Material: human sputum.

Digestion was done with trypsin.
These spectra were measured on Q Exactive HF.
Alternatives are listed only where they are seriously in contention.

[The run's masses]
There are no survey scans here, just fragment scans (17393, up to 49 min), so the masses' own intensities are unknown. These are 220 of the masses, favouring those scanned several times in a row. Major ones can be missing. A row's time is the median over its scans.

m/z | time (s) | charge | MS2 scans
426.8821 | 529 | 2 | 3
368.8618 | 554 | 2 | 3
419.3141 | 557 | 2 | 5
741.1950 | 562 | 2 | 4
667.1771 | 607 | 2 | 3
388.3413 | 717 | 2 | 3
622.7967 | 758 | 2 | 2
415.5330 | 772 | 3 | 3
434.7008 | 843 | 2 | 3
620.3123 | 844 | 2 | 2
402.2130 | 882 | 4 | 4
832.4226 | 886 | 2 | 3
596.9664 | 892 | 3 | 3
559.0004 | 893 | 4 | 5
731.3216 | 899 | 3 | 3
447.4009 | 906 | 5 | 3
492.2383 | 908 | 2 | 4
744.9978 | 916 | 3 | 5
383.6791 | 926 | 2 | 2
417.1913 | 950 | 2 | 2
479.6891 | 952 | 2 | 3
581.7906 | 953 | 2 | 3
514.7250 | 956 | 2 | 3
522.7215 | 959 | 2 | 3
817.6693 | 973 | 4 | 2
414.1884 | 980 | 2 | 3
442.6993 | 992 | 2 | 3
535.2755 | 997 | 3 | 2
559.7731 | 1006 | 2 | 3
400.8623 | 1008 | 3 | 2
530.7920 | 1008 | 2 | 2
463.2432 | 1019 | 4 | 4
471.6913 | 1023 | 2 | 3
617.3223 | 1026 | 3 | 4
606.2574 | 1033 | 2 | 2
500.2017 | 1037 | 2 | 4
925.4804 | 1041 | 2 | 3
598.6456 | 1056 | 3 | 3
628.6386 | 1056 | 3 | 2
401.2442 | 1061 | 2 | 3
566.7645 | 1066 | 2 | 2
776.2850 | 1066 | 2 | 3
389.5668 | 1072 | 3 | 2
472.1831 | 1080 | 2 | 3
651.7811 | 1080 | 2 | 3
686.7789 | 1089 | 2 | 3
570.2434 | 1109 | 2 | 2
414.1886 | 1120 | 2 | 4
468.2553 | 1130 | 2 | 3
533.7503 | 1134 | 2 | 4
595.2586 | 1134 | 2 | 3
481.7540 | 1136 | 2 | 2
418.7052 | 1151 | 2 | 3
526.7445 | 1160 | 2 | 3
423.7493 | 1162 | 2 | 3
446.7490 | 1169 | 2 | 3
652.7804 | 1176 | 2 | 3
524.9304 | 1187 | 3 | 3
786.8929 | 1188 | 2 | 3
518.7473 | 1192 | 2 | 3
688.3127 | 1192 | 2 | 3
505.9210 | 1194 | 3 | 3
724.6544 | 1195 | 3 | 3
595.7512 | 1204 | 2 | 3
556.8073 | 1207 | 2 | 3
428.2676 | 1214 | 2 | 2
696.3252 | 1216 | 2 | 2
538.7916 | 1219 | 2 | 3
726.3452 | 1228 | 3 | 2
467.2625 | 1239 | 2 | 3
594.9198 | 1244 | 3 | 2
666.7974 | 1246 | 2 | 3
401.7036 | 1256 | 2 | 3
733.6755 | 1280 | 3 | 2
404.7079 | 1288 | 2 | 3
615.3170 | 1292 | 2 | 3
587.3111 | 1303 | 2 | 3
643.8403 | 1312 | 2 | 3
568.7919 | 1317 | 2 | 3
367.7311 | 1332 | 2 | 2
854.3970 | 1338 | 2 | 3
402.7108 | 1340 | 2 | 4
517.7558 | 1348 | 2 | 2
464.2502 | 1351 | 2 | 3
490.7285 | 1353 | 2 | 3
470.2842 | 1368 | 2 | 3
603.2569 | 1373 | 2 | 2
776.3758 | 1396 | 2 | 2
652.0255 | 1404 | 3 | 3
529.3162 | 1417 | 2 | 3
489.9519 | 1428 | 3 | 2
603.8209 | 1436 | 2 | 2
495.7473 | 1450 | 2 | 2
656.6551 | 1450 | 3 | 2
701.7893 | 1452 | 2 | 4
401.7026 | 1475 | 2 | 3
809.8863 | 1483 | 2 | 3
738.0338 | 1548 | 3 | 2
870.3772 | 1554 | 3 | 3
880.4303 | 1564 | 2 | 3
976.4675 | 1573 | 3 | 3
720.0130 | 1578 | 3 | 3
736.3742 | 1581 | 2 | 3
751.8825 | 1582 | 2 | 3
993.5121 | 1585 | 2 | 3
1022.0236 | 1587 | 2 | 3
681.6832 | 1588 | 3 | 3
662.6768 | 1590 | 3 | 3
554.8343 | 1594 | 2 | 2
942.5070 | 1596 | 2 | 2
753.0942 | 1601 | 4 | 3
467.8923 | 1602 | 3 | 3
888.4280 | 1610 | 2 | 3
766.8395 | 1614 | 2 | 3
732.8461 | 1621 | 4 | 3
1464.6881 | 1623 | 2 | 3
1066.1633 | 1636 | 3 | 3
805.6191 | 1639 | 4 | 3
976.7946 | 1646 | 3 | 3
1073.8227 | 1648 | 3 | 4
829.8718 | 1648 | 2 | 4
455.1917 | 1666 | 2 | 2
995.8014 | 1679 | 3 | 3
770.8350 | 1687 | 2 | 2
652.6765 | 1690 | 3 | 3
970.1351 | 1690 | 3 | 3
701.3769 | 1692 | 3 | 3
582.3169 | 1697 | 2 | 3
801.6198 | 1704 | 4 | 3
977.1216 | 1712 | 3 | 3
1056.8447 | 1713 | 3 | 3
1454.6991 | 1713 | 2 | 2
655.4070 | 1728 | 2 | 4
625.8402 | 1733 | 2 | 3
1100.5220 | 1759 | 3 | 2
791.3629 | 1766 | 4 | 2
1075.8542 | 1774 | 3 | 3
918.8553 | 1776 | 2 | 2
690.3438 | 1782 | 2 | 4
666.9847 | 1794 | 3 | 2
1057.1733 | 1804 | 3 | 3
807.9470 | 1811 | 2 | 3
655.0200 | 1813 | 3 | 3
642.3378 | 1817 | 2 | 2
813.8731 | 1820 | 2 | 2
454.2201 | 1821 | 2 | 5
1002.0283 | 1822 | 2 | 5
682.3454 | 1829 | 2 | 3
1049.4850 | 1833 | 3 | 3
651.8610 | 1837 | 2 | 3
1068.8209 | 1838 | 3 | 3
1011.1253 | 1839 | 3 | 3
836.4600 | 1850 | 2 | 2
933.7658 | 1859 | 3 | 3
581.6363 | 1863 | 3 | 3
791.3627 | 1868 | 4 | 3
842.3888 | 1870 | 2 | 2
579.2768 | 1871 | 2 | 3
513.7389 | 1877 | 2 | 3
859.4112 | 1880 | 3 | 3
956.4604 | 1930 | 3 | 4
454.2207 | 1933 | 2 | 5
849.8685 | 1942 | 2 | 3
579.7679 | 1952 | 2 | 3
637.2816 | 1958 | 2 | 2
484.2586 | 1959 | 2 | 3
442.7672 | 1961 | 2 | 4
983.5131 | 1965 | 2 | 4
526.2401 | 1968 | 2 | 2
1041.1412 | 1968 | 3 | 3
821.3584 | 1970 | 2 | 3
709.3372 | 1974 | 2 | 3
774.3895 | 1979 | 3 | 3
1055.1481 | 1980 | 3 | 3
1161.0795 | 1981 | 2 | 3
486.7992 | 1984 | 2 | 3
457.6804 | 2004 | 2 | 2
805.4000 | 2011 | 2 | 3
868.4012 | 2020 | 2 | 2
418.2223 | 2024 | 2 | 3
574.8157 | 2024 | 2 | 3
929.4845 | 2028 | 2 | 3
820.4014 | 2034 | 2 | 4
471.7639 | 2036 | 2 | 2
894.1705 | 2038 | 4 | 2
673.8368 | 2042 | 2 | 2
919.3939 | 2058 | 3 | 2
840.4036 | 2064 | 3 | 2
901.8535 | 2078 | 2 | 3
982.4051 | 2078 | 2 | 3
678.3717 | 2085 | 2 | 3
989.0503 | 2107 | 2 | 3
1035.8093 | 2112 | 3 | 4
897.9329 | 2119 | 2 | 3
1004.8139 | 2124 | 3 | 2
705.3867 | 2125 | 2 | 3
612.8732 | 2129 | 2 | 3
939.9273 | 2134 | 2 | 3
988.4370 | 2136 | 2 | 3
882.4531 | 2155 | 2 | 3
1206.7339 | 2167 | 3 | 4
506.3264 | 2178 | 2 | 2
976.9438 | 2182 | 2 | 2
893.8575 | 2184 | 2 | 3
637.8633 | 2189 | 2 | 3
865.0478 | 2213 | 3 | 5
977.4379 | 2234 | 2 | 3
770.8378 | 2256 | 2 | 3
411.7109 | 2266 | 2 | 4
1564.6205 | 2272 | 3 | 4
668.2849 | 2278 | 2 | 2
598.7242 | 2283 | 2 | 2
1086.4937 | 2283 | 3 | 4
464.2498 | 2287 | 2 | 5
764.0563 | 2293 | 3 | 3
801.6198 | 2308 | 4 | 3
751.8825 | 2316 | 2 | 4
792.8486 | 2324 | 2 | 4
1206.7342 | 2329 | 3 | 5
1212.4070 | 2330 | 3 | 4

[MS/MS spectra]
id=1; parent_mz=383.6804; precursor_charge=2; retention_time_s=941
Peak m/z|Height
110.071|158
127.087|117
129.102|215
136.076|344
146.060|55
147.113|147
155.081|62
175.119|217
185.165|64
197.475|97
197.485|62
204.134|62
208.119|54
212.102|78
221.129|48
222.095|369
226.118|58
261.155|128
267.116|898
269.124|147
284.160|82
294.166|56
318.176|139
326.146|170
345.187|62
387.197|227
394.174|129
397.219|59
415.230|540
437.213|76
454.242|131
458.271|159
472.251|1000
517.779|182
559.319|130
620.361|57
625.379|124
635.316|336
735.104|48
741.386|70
Peak labels: internal GP-CO 127.087; y1-H2O 129.102; immonium Y 136.076; y1 147.113; internal GP 155.081; y2 204.134; y5++ 208.119; internal GPG 212.102; y3 261.155; a2 267.116; internal GPGG 269.124; y4 318.176; y5 415.230; y6 472.251; y7 635.316
Putative peptide: MYGPGGGK (prob. 99%)
Protein: Pancreatic adenocarcinoma up-regulated factor (ZG16B, Q96DA0)

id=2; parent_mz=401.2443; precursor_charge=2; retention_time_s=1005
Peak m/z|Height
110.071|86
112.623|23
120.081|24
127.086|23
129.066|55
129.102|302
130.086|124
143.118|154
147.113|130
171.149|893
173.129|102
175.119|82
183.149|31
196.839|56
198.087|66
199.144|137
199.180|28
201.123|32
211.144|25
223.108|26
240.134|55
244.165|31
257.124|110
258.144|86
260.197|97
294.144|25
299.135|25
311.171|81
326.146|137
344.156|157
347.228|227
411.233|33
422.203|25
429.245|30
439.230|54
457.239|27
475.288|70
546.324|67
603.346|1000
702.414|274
Peak labels: internal GA 129.066; y1-H2O 129.102; y1-NH3 130.086; y1 147.113; a2 171.149; internal SL-CO 173.129; b2 199.144; internal SL 201.123; internal GAQ 257.124; y2 260.197; internal GAQS 344.156; y3 347.228; y4 475.288; y5 546.324; y6 603.346; y7 702.414
Putative peptide: VVGAQSLK (prob. 99%)
Protein: 6-phosphogluconate dehydrogenase, decarboxylating (PGD, P52209)

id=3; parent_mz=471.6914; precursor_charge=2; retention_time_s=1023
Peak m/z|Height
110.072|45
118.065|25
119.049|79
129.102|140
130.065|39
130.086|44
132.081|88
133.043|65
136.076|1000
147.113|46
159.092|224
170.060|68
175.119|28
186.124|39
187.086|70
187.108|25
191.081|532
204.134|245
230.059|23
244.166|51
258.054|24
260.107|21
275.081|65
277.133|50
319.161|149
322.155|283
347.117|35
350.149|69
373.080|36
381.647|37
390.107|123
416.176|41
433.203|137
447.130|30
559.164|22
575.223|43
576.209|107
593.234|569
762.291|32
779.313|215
Peak labels: y1-H2O 129.102; y1-NH3 130.086; immonium C(cam) 133.043; immonium Y 136.076; y1 147.113; immonium W 159.092; y2-H2O 186.124; y2-NH3 187.108; y2 204.134; internal C[+57.0215]N 275.081; y3 319.161; a2 322.155; internal WC[+57.0215] 347.117; b2 350.149; y6-NH3++ 381.647; internal C[+57.0215]ND 390.107; y4-NH3 416.176; y4 433.203; internal C[+57.0215]NDG 447.130; y5-H2O 575.223; y5-NH3 576.209; y5 593.234; y6-NH3 762.291; y6 779.313
Putative peptide: YWC[+57.0215]NDGK (prob. 99%)
Protein: Lysozyme C (LYZ, P61626)

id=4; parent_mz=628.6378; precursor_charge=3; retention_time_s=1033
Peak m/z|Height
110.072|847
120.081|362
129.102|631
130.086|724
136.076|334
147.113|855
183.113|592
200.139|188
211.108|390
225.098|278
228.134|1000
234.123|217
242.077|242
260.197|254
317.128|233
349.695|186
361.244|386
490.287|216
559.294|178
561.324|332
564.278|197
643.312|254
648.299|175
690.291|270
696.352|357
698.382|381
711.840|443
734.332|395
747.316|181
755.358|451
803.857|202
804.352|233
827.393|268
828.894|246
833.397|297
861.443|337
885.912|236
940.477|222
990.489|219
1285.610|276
Peak labels: immonium H 110.072; immonium F 120.081; y1-H2O 129.102; y1-NH3 130.086; immonium Y 136.076; y1 147.113; a2 200.139; b2-NH3 211.108; internal SH 225.098; b2 228.134; y2 260.197; y6++ 349.695; y3 361.244; y4 490.287; y5 561.324; y9++ 564.278; y11++ 643.312; y6 698.382; y12++ 711.840; y13++ 755.358; b14-H2O++ 803.857; b14-NH3++ 804.352; y14++ 828.894; y7 861.443; y15++ 885.912; y8 990.489; y11 1285.610
Putative peptide: LNFSHGTHEYHAETIK (prob. 99%)
Protein: Pyruvate kinase PKM (PKM, P14618)

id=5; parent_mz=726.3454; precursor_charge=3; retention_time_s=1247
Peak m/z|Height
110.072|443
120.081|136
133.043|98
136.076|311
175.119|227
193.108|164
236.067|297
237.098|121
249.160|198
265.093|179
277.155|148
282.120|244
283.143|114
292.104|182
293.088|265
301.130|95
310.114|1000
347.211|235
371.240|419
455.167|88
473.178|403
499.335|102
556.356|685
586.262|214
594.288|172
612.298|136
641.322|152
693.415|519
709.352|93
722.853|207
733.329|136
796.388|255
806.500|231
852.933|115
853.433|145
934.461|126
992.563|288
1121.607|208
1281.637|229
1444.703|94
Peak labels: immonium H 110.072; immonium F 120.081; immonium C(cam) 133.043; immonium Y 136.076; y1 175.119; internal YI-CO 249.160; internal YI 277.155; a2 282.120; b2-H2O 292.104; internal HY 301.130; b2 310.114; y6++ 347.211; y3 371.240; b3-H2O 455.167; b3 473.178; y4 499.335; y5 556.356; b4 586.262; y11++ 641.322; y6 693.415; y12++ 722.853; b5 733.329; y13++ 796.388; y7 806.500; y14++ 852.933; y14++ iso1 853.433; y15++ 934.461; y9 992.563; y10 1121.607; y11 1281.637; y12 1444.703
Putative peptide: [+57.0215]-DHYIFYC[+57.0215]EGELHGKPVR (prob. 65%) or DH[+57.0215]YIFYC[+57.0215]EGELHGKPVR (prob. 10%)
Localization is not certain.
Protein: Lipocalin-1 (LCN1, P31025), if the peptide is right

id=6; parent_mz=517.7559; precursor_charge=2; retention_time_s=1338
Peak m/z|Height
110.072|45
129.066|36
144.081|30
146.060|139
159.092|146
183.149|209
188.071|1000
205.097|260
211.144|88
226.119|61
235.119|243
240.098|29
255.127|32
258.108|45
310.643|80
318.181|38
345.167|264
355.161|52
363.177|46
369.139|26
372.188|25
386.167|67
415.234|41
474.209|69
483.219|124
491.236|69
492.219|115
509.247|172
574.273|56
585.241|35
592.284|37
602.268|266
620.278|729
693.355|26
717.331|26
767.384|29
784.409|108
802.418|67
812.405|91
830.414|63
Peak labels: immonium H 110.072; immonium W 159.092; internal PL-CO 183.149; y1 205.097; internal PL 211.144; internal PQ 226.119; b2 235.119; internal QE-H2O 240.098; internal QE 258.108; b5++ 310.643; y2 318.181; b3-H2O 345.167; internal PQE 355.161; b3 363.177; internal QEQ 386.167; y3 415.234; b4-H2O 474.209; internal PQEQ 483.219; b4 492.219; p-NH3++ 509.247; a5 592.284; b5-H2O 602.268; b5 620.278; internal PQEQPL 693.355; b6 717.331; a7 802.418; b7-H2O 812.405; b7 830.414
Putative peptide: HPQEQPLW (prob. 99%)
Protein: Proline-rich protein 4 (PRR4, Q16378)

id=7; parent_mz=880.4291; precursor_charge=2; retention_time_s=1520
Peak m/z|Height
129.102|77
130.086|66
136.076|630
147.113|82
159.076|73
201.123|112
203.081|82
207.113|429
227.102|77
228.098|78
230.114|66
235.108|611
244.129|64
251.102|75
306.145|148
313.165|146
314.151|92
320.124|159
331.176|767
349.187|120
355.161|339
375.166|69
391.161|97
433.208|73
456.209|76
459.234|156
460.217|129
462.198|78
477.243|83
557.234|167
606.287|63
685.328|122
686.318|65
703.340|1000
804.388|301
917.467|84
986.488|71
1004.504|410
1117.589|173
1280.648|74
Peak labels: y1-H2O 129.102; y1-NH3 130.086; immonium Y 136.076; y1 147.113; internal AS 159.076; internal LS 201.123; a2 207.113; internal PE 227.102; internal AAS 230.114; b2 235.108; internal SY 251.102; b3 306.145; y2-H2O 331.176; y2 349.187; internal PEQ 355.161; b4-H2O 375.166; internal TPEQ 456.209; y3-H2O 459.234; y3-NH3 460.217; b5-H2O 462.198; y3 477.243; internal PEQW[+15.9949] 557.234; y4 606.287; y5-H2O 685.328; y5-NH3 686.318; y5 703.340; y6 804.388; y7 917.467; y8-H2O 986.488; y8 1004.504; y9 1117.589; y10 1280.648
Putative peptide: YAASSYLSLTPEQW[+15.9949]K (prob. 90%)
Protein: Immunoglobulin lambda-1 light chain (P0DOX8) (or a close relative)

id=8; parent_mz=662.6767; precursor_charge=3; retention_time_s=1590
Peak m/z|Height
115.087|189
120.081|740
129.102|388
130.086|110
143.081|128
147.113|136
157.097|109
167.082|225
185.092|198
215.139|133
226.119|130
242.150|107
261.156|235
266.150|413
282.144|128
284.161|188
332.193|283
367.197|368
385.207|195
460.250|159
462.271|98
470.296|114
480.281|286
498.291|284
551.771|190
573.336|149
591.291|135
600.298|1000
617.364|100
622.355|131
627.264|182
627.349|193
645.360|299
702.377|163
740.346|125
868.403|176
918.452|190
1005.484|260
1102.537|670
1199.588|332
Peak labels: a2 115.087; immonium F 120.081; y1-H2O 129.102; y1-NH3 130.086; b2 143.081; y1 147.113; internal PS-CO 157.097; internal PS-H2O 167.082; internal PS 185.092; internal TL 215.139; internal LQ 242.150; y2 261.156; internal PSV-H2O 266.150; internal PPS 282.144; internal PSV 284.161; y3 332.193; internal PSVT 385.207; y4 460.250; internal PSVTL 498.291; y10++ 551.771; y5 573.336; y11-H2O++ 591.291; y11++ 600.298; b7-H2O 622.355; internal PPSSEE 627.264; internal PSVTLF 645.360; y6 702.377; y8 918.452; y9 1005.484; y10 1102.537; y11 1199.588
Putative peptide: AAPSVTLFPPSSEELQANK (prob. 99%)
Protein: Immunoglobulin lambda constant 2 (IGLC2, P0DOY2) (or a close relative)

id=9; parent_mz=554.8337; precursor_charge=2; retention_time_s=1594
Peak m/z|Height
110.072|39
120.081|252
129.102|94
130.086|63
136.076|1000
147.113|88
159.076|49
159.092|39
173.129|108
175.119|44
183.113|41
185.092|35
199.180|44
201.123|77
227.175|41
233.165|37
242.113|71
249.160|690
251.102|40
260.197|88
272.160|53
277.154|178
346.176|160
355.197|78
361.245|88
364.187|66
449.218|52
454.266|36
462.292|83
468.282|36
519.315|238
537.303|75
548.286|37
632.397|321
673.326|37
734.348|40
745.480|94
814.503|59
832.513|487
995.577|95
Peak labels: y1-H2O 129.102; y1-NH3 130.086; immonium Y 136.076; y1 147.113; internal GT 159.076; internal SI-CO 173.129; internal SI-H2O 183.113; internal IL-CO 199.180; internal SI 201.123; internal IL 227.175; a2 249.160; internal YS 251.102; y2 260.197; internal LGT 272.160; b2 277.154; b3-H2O 346.176; y3 361.245; b3 364.187; y4 462.292; y5 519.315; y6 632.397; y7 745.480; y8-H2O 814.503; y8 832.513; y9 995.577
Putative peptide: LYSILGTTLK (prob. 99%)
Protein: WD repeat-containing protein 1 (WDR1, O75083)

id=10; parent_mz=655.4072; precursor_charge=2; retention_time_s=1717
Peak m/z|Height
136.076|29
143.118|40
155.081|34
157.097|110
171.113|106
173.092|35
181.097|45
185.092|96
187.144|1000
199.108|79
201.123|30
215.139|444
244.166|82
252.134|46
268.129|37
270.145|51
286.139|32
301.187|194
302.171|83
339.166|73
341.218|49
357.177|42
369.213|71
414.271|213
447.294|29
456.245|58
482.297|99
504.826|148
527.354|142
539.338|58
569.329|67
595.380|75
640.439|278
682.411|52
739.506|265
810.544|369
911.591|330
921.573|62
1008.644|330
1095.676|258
Peak labels: internal AV-CO 143.118; internal GP 155.081; internal SP-CO 157.097; internal AV 171.113; internal TA 173.092; internal PT-H2O 181.097; internal SP 185.092; a2 187.144; internal PT 199.108; internal LS 201.123; b2 215.139; y2 244.166; internal PTA-H2O 252.134; internal SPT-H2O 268.129; internal PTA 270.145; internal SPT 286.139; y3 301.187; b3 302.171; internal SPTA 357.177; internal PTAV 369.213; y4 414.271; y9-H2O++ 447.294; internal PTAVL 482.297; y10++ 504.826; y5 527.354; y11-H2O++ 539.338; internal PTAVLI 595.380; y6 640.439; y7 739.506; y8 810.544; y9 911.591; y10 1008.644; y11 1095.676
Putative peptide: TLSPTAVLILGPK (prob. 99%)
Protein: BPI fold-containing family B member 1 (BPIFB1, Q8TDL5)

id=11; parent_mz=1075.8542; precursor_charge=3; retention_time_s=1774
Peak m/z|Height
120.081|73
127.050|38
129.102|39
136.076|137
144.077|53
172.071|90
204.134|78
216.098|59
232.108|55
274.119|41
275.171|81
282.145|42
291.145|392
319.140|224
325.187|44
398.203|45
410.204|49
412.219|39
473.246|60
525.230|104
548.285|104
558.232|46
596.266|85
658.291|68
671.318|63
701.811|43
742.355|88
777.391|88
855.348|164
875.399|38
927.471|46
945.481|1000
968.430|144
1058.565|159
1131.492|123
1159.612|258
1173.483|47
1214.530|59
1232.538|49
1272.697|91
Peak labels: immonium F 120.081; y1-H2O 129.102; immonium Y 136.076; a1 144.077; b1 172.071; y2 204.134; internal SQ 216.098; y3 275.171; internal PPS 282.145; a2 291.145; b2 319.140; internal PATQ 398.203; internal PPSQ 410.204; y9++ 473.246; internal PPSQD 525.230; y5 548.285; internal PATQC[+57.0215] 558.232; internal PPSQDA 596.266; internal PATQC[+57.0215]L 671.318; y7 777.391; y9-H2O 927.471; y9 945.481; y10 1058.565; y11 1159.612; b11 1173.483; y12 1272.697
Putative peptide: [+57.0215]-NFPPSQDASGDLYTTSSQLTLPATQC[+57.0215]LAGK (prob. 40%)
Protein: Immunoglobulin heavy constant alpha 1 (IGHA1, P01876), if the peptide is right

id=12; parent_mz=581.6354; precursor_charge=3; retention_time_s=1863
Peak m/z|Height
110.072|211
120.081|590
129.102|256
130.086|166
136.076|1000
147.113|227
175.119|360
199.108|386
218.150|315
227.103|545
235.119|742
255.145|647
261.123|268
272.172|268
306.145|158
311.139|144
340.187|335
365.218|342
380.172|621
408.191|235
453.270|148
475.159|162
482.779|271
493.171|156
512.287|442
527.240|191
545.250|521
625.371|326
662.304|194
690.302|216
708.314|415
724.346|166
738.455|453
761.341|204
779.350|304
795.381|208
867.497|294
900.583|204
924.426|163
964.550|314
Peak labels: immonium H 110.072; immonium F 120.081; y1-H2O 129.102; y1-NH3 130.086; immonium Y 136.076; y1 147.113; internal PE-CO 199.108; y2 218.150; internal PE 227.103; b2 235.119; internal PY 261.123; internal YF 311.139; internal PEL 340.187; y3 365.218; b3-H2O 380.172; internal PYF 408.191; internal PELL 453.270; y8++ 482.779; y4 512.287; b4-H2O 527.240; b4 545.250; y5 625.371; b5-H2O 690.302; b5 708.314; y6 738.455; b6-H2O 761.341; b6 779.350; y7 867.497; y8 964.550
Putative peptide: HPYFYAPELLFFAK (prob. 99%)
Protein: Albumin (ALB, P02768)

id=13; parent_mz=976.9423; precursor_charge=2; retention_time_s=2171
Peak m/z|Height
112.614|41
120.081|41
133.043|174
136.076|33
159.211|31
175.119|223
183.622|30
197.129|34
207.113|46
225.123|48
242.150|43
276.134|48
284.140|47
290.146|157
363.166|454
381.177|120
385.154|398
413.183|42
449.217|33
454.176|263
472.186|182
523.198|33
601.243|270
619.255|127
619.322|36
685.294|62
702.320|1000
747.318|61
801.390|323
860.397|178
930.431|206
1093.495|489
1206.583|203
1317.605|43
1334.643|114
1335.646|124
Peak labels: immonium F 120.081; immonium C(cam) 133.043; immonium Y 136.076; y1 175.119; a2 197.129; b2-H2O 207.113; b2 225.123; internal QI 242.150; internal FQ 276.134; internal PW 284.140; y2 290.146; internal SFQ 363.166; b3 385.154; internal PWE 413.183; b4-H2O 454.176; b4 472.186; internal C[+57.0215]SFQ 523.198; b5-H2O 601.243; b5 619.255; y5-NH3 685.294; y5 702.320; b6 747.318; y6 801.390; b7 860.397; y7 930.431; y8 1093.495; y9 1206.583; y10-NH3 1317.605; y10 1334.643; y10 iso1 1335.646
Putative peptide: [-17.0265]-QLC[+57.0215]SFQIYEVPWEDR (prob. 99%)
Protein: Cystatin-SA (CST2, P09228)

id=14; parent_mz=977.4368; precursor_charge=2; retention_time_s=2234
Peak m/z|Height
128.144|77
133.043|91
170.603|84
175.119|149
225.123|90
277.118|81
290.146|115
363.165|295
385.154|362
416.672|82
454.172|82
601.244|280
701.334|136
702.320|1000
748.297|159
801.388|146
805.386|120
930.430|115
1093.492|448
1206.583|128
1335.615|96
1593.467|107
Peak labels: immonium C(cam) 133.043; y1 175.119; b2 225.123; internal FE 277.118; y2 290.146; b3 385.154; b4-H2O 454.172; b5-H2O 601.244; y5 702.320; b6 748.297; y6 801.388; y7 930.430; y8 1093.492; y9 1206.583; y10 1335.615
Putative peptide: [-17.0265]-QLC[+57.0215]SFEIYEVPWEDR (prob. 99%)
Protein: Cystatin-S (CST4, P01036)

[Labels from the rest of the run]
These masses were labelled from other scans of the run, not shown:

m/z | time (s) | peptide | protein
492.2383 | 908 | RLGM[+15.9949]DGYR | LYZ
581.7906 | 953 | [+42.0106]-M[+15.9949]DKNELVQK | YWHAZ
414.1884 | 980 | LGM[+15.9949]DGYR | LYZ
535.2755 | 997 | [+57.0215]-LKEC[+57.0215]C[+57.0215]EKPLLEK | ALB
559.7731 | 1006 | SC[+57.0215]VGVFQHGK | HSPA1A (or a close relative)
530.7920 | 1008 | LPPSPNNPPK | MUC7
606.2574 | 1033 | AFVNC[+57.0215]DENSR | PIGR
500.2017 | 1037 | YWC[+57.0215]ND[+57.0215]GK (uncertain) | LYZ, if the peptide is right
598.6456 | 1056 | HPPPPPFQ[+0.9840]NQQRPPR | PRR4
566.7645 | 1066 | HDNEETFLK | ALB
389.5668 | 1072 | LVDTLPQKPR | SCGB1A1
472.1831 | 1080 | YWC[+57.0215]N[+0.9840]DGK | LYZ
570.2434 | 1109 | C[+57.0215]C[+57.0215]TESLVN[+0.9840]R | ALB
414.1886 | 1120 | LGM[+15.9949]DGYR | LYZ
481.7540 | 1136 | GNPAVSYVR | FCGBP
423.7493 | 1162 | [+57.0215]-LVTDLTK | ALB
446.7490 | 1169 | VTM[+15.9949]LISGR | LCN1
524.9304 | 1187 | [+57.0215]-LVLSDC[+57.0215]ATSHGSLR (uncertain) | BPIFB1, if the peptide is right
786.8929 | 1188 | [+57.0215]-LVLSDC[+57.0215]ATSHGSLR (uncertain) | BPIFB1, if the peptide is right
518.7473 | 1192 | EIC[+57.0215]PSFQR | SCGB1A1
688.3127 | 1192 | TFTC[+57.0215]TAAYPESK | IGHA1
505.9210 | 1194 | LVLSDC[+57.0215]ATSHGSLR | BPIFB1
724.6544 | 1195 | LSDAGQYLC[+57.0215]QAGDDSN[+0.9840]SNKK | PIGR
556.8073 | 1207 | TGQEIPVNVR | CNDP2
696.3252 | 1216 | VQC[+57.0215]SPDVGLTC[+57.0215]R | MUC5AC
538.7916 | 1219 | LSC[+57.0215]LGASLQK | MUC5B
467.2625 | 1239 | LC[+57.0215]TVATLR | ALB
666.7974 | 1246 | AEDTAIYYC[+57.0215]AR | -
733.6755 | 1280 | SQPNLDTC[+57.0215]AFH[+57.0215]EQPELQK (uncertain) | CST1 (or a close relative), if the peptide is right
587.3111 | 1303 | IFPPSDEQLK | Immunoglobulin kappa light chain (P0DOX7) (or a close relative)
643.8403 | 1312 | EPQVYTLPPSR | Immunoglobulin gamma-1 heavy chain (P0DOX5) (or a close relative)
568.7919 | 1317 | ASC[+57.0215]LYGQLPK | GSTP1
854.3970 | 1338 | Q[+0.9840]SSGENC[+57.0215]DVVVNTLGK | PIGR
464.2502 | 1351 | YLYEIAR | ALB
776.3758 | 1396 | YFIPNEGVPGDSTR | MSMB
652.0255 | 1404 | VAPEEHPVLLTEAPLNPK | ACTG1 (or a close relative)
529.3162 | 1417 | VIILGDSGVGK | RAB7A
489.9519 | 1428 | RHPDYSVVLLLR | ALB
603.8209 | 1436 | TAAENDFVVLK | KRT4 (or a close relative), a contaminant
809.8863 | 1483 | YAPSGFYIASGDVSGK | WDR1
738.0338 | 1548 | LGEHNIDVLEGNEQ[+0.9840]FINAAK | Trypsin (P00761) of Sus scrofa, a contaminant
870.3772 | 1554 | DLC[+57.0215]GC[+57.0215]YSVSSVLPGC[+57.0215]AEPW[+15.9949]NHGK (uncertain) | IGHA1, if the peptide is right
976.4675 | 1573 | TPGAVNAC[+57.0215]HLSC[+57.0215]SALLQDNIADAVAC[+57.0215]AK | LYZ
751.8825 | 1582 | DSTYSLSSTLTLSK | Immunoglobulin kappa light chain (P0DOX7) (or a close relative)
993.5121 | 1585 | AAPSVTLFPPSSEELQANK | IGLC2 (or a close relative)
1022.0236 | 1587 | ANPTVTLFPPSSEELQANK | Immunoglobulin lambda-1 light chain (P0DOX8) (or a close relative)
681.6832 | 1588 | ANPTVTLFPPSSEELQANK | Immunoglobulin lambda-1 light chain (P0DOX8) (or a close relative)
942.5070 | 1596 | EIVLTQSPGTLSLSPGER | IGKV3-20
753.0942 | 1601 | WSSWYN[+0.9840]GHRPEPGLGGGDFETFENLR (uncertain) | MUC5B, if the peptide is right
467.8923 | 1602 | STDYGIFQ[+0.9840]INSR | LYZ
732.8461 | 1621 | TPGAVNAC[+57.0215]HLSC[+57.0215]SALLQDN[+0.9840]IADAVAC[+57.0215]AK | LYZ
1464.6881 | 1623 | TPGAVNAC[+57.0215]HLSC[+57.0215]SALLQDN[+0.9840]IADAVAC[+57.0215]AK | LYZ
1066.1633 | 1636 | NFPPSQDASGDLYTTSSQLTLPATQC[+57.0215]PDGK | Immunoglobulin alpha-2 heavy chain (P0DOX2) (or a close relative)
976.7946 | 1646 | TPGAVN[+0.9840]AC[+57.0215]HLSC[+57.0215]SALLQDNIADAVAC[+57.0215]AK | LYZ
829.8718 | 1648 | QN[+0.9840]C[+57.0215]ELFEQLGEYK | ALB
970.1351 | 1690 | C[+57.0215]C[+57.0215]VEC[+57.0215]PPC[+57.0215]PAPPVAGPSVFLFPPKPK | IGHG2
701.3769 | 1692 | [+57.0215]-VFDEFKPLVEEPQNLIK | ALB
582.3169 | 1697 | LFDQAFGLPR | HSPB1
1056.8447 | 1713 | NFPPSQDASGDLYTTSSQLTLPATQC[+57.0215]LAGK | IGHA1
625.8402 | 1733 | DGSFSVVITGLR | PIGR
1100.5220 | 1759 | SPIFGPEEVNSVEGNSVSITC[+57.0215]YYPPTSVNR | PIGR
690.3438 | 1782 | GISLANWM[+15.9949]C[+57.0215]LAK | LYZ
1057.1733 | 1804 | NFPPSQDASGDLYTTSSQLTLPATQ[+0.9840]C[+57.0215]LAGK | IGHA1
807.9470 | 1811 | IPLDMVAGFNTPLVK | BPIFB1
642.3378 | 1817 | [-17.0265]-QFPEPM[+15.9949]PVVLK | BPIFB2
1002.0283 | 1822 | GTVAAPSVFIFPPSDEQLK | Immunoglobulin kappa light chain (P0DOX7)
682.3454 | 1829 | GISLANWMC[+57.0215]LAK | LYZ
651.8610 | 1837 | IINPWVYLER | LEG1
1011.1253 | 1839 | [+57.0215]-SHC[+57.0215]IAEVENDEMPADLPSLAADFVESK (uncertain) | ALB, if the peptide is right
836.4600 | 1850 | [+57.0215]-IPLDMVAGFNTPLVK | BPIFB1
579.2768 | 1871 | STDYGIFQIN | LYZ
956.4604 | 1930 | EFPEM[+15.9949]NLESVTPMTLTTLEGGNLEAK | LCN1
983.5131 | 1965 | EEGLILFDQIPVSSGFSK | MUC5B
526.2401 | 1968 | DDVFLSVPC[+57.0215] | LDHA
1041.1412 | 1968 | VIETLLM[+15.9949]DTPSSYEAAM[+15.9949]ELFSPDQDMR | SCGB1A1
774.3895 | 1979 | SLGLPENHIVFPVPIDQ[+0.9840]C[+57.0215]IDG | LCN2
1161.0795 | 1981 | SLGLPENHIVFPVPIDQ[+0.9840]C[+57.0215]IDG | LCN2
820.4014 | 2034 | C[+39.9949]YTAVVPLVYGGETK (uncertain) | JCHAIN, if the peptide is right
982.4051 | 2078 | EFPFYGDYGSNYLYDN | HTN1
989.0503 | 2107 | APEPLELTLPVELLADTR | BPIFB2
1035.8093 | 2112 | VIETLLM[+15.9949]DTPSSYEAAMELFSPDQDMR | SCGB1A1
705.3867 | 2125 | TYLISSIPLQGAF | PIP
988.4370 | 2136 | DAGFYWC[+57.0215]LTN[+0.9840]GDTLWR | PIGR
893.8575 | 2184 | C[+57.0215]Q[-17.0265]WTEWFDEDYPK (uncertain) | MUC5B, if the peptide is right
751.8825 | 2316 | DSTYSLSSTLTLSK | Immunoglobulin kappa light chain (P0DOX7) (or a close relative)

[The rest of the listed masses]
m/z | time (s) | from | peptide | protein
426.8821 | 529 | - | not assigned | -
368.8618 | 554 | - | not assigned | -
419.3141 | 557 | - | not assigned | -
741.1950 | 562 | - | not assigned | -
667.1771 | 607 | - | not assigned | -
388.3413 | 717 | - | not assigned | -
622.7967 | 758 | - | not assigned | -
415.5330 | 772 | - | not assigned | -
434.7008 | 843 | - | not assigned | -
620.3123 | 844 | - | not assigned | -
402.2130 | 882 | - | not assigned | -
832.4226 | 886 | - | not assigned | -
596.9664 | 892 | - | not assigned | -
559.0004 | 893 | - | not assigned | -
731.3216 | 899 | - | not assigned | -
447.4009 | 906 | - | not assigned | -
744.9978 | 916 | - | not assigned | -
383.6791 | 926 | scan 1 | MYGPGGGK | ZG16B
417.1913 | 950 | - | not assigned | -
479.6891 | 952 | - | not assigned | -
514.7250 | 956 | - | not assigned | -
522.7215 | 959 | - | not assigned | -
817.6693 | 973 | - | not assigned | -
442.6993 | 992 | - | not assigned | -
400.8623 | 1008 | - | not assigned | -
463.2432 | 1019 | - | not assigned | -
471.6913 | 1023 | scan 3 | YWC[+57.0215]NDGK | LYZ
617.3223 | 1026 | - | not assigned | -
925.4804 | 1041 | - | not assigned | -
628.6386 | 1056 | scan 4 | LNFSHGTHEYHAETIK | PKM
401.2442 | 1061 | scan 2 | VVGAQSLK | PGD
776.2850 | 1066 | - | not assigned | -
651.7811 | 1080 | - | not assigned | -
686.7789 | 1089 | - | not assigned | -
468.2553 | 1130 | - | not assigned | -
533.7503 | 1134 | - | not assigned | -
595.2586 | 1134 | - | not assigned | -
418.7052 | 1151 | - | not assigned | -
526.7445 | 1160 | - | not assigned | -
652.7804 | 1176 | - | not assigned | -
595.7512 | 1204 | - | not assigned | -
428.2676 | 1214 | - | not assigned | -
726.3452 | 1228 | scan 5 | [+57.0215]-DHYIFYC[+57.0215]EGELHGKPVR (uncertain) | LCN1, if the peptide is right
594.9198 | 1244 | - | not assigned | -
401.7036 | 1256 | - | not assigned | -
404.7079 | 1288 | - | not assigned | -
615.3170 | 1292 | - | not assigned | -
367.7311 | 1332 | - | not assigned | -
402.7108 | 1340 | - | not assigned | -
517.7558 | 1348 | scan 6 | HPQEQPLW | PRR4
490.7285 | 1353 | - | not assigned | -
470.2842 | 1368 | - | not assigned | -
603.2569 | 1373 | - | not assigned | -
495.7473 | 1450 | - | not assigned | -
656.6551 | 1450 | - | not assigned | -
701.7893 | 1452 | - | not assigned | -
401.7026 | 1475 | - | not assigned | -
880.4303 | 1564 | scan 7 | YAASSYLSLTPEQW[+15.9949]K | Immunoglobulin lambda-1 light chain (P0DOX8) (or a close relative)
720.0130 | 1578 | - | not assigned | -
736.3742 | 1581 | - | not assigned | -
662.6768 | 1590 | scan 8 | AAPSVTLFPPSSEELQANK | IGLC2 (or a close relative)
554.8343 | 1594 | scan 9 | LYSILGTTLK | WDR1
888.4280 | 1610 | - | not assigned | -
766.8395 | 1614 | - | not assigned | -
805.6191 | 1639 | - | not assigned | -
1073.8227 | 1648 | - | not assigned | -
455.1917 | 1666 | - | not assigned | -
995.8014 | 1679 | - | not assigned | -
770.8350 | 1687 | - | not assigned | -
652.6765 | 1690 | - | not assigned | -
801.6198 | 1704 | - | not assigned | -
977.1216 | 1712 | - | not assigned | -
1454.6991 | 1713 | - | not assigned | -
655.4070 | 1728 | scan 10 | TLSPTAVLILGPK | BPIFB1
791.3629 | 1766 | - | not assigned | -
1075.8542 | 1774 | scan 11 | [+57.0215]-NFPPSQDASGDLYTTSSQLTLPATQC[+57.0215]LAGK (only a guess) | IGHA1, if the peptide is right
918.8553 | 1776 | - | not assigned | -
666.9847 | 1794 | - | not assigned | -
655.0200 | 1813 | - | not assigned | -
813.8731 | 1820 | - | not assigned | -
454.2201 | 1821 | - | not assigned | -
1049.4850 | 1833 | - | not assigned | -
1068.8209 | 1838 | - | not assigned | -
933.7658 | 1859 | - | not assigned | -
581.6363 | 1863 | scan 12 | HPYFYAPELLFFAK | ALB
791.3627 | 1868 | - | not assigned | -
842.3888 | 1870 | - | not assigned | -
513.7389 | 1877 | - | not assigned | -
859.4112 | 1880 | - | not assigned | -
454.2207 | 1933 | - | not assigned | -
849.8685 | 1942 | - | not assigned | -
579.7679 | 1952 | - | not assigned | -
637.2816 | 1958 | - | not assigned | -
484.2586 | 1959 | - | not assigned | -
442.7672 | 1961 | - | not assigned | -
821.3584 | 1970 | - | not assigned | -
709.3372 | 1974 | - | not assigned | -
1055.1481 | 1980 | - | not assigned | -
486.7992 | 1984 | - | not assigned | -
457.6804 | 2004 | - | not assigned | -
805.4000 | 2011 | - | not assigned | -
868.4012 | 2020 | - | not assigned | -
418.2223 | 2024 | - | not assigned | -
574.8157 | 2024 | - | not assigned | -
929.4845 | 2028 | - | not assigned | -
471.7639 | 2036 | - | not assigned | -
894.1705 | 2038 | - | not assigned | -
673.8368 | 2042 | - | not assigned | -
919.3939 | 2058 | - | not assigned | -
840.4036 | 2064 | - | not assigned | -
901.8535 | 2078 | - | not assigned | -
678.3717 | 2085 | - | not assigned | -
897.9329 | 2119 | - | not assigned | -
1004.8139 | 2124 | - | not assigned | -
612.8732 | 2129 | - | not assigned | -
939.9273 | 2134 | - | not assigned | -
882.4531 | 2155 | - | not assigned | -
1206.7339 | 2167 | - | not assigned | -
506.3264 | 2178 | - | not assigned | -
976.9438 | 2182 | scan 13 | [-17.0265]-QLC[+57.0215]SFQIYEVPWEDR | CST2
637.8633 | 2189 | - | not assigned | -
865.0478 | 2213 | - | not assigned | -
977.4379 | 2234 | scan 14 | [-17.0265]-QLC[+57.0215]SFEIYEVPWEDR | CST4
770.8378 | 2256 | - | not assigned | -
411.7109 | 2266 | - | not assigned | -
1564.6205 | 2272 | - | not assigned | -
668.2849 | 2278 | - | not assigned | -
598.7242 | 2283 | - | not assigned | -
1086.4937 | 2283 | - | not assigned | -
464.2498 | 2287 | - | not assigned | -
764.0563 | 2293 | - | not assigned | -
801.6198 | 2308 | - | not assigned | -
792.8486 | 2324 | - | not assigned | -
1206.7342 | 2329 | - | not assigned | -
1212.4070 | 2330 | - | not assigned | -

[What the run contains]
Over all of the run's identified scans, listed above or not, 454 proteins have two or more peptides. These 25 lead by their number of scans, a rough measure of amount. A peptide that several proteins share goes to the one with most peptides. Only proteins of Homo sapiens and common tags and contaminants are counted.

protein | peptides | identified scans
Mucin-5B (MUC5B, Q9HC84) | 249 | 446
Albumin (ALB, P02768) | 135 | 315
Lactotransferrin (LTF, P02788) | 91 | 187
Immunoglobulin heavy constant alpha 1 (IGHA1, P01876) | 61 | 182
Polymeric immunoglobulin receptor (PIGR, P01833) | 82 | 176
Lysozyme C (LYZ, P61626) | 51 | 144
BPI fold-containing family B member 1 (BPIFB1, Q8TDL5) | 74 | 126
Complement C3 (C3, P01024) | 89 | 117
Actin, cytoplasmic 2 (ACTG1, P63261) | 51 | 93
IgGFc-binding protein (FCGBP, Q9Y6R7) | 67 | 88
Serotransferrin (TF, P02787) | 57 | 83
Immunoglobulin kappa light chain (P0DOX7) | 26 | 73
Mucin-5AC (MUC5AC, P98088) | 59 | 69
Vimentin (VIM, P08670) | 36 | 62
BPI fold-containing family B member 2 (BPIFB2, Q8N4F0) | 30 | 62
Alpha-amylase 1A (AMY1A, P0DUB6) | 31 | 58
Lipocalin-1 (LCN1, P31025) | 24 | 57
Uteroglobin (SCGB1A1, P11684) | 22 | 54
Proline-rich protein 4 (PRR4, Q16378) | 19 | 51
Filamin-A (FLNA, P21333) | 46 | 49
Zinc-alpha-2-glycoprotein (AZGP1, P25311) | 22 | 48
Alpha-actinin-1 (ACTN1, P12814) | 36 | 44
Complement C4-A (C4A, P0C0L4) | 35 | 44
Scavenger receptor cysteine-rich domain-containing protein DMBT1 (DMBT1, Q9UGM3) | 28 | 44
Immunoglobulin gamma-1 heavy chain (P0DOX5) | 24 | 44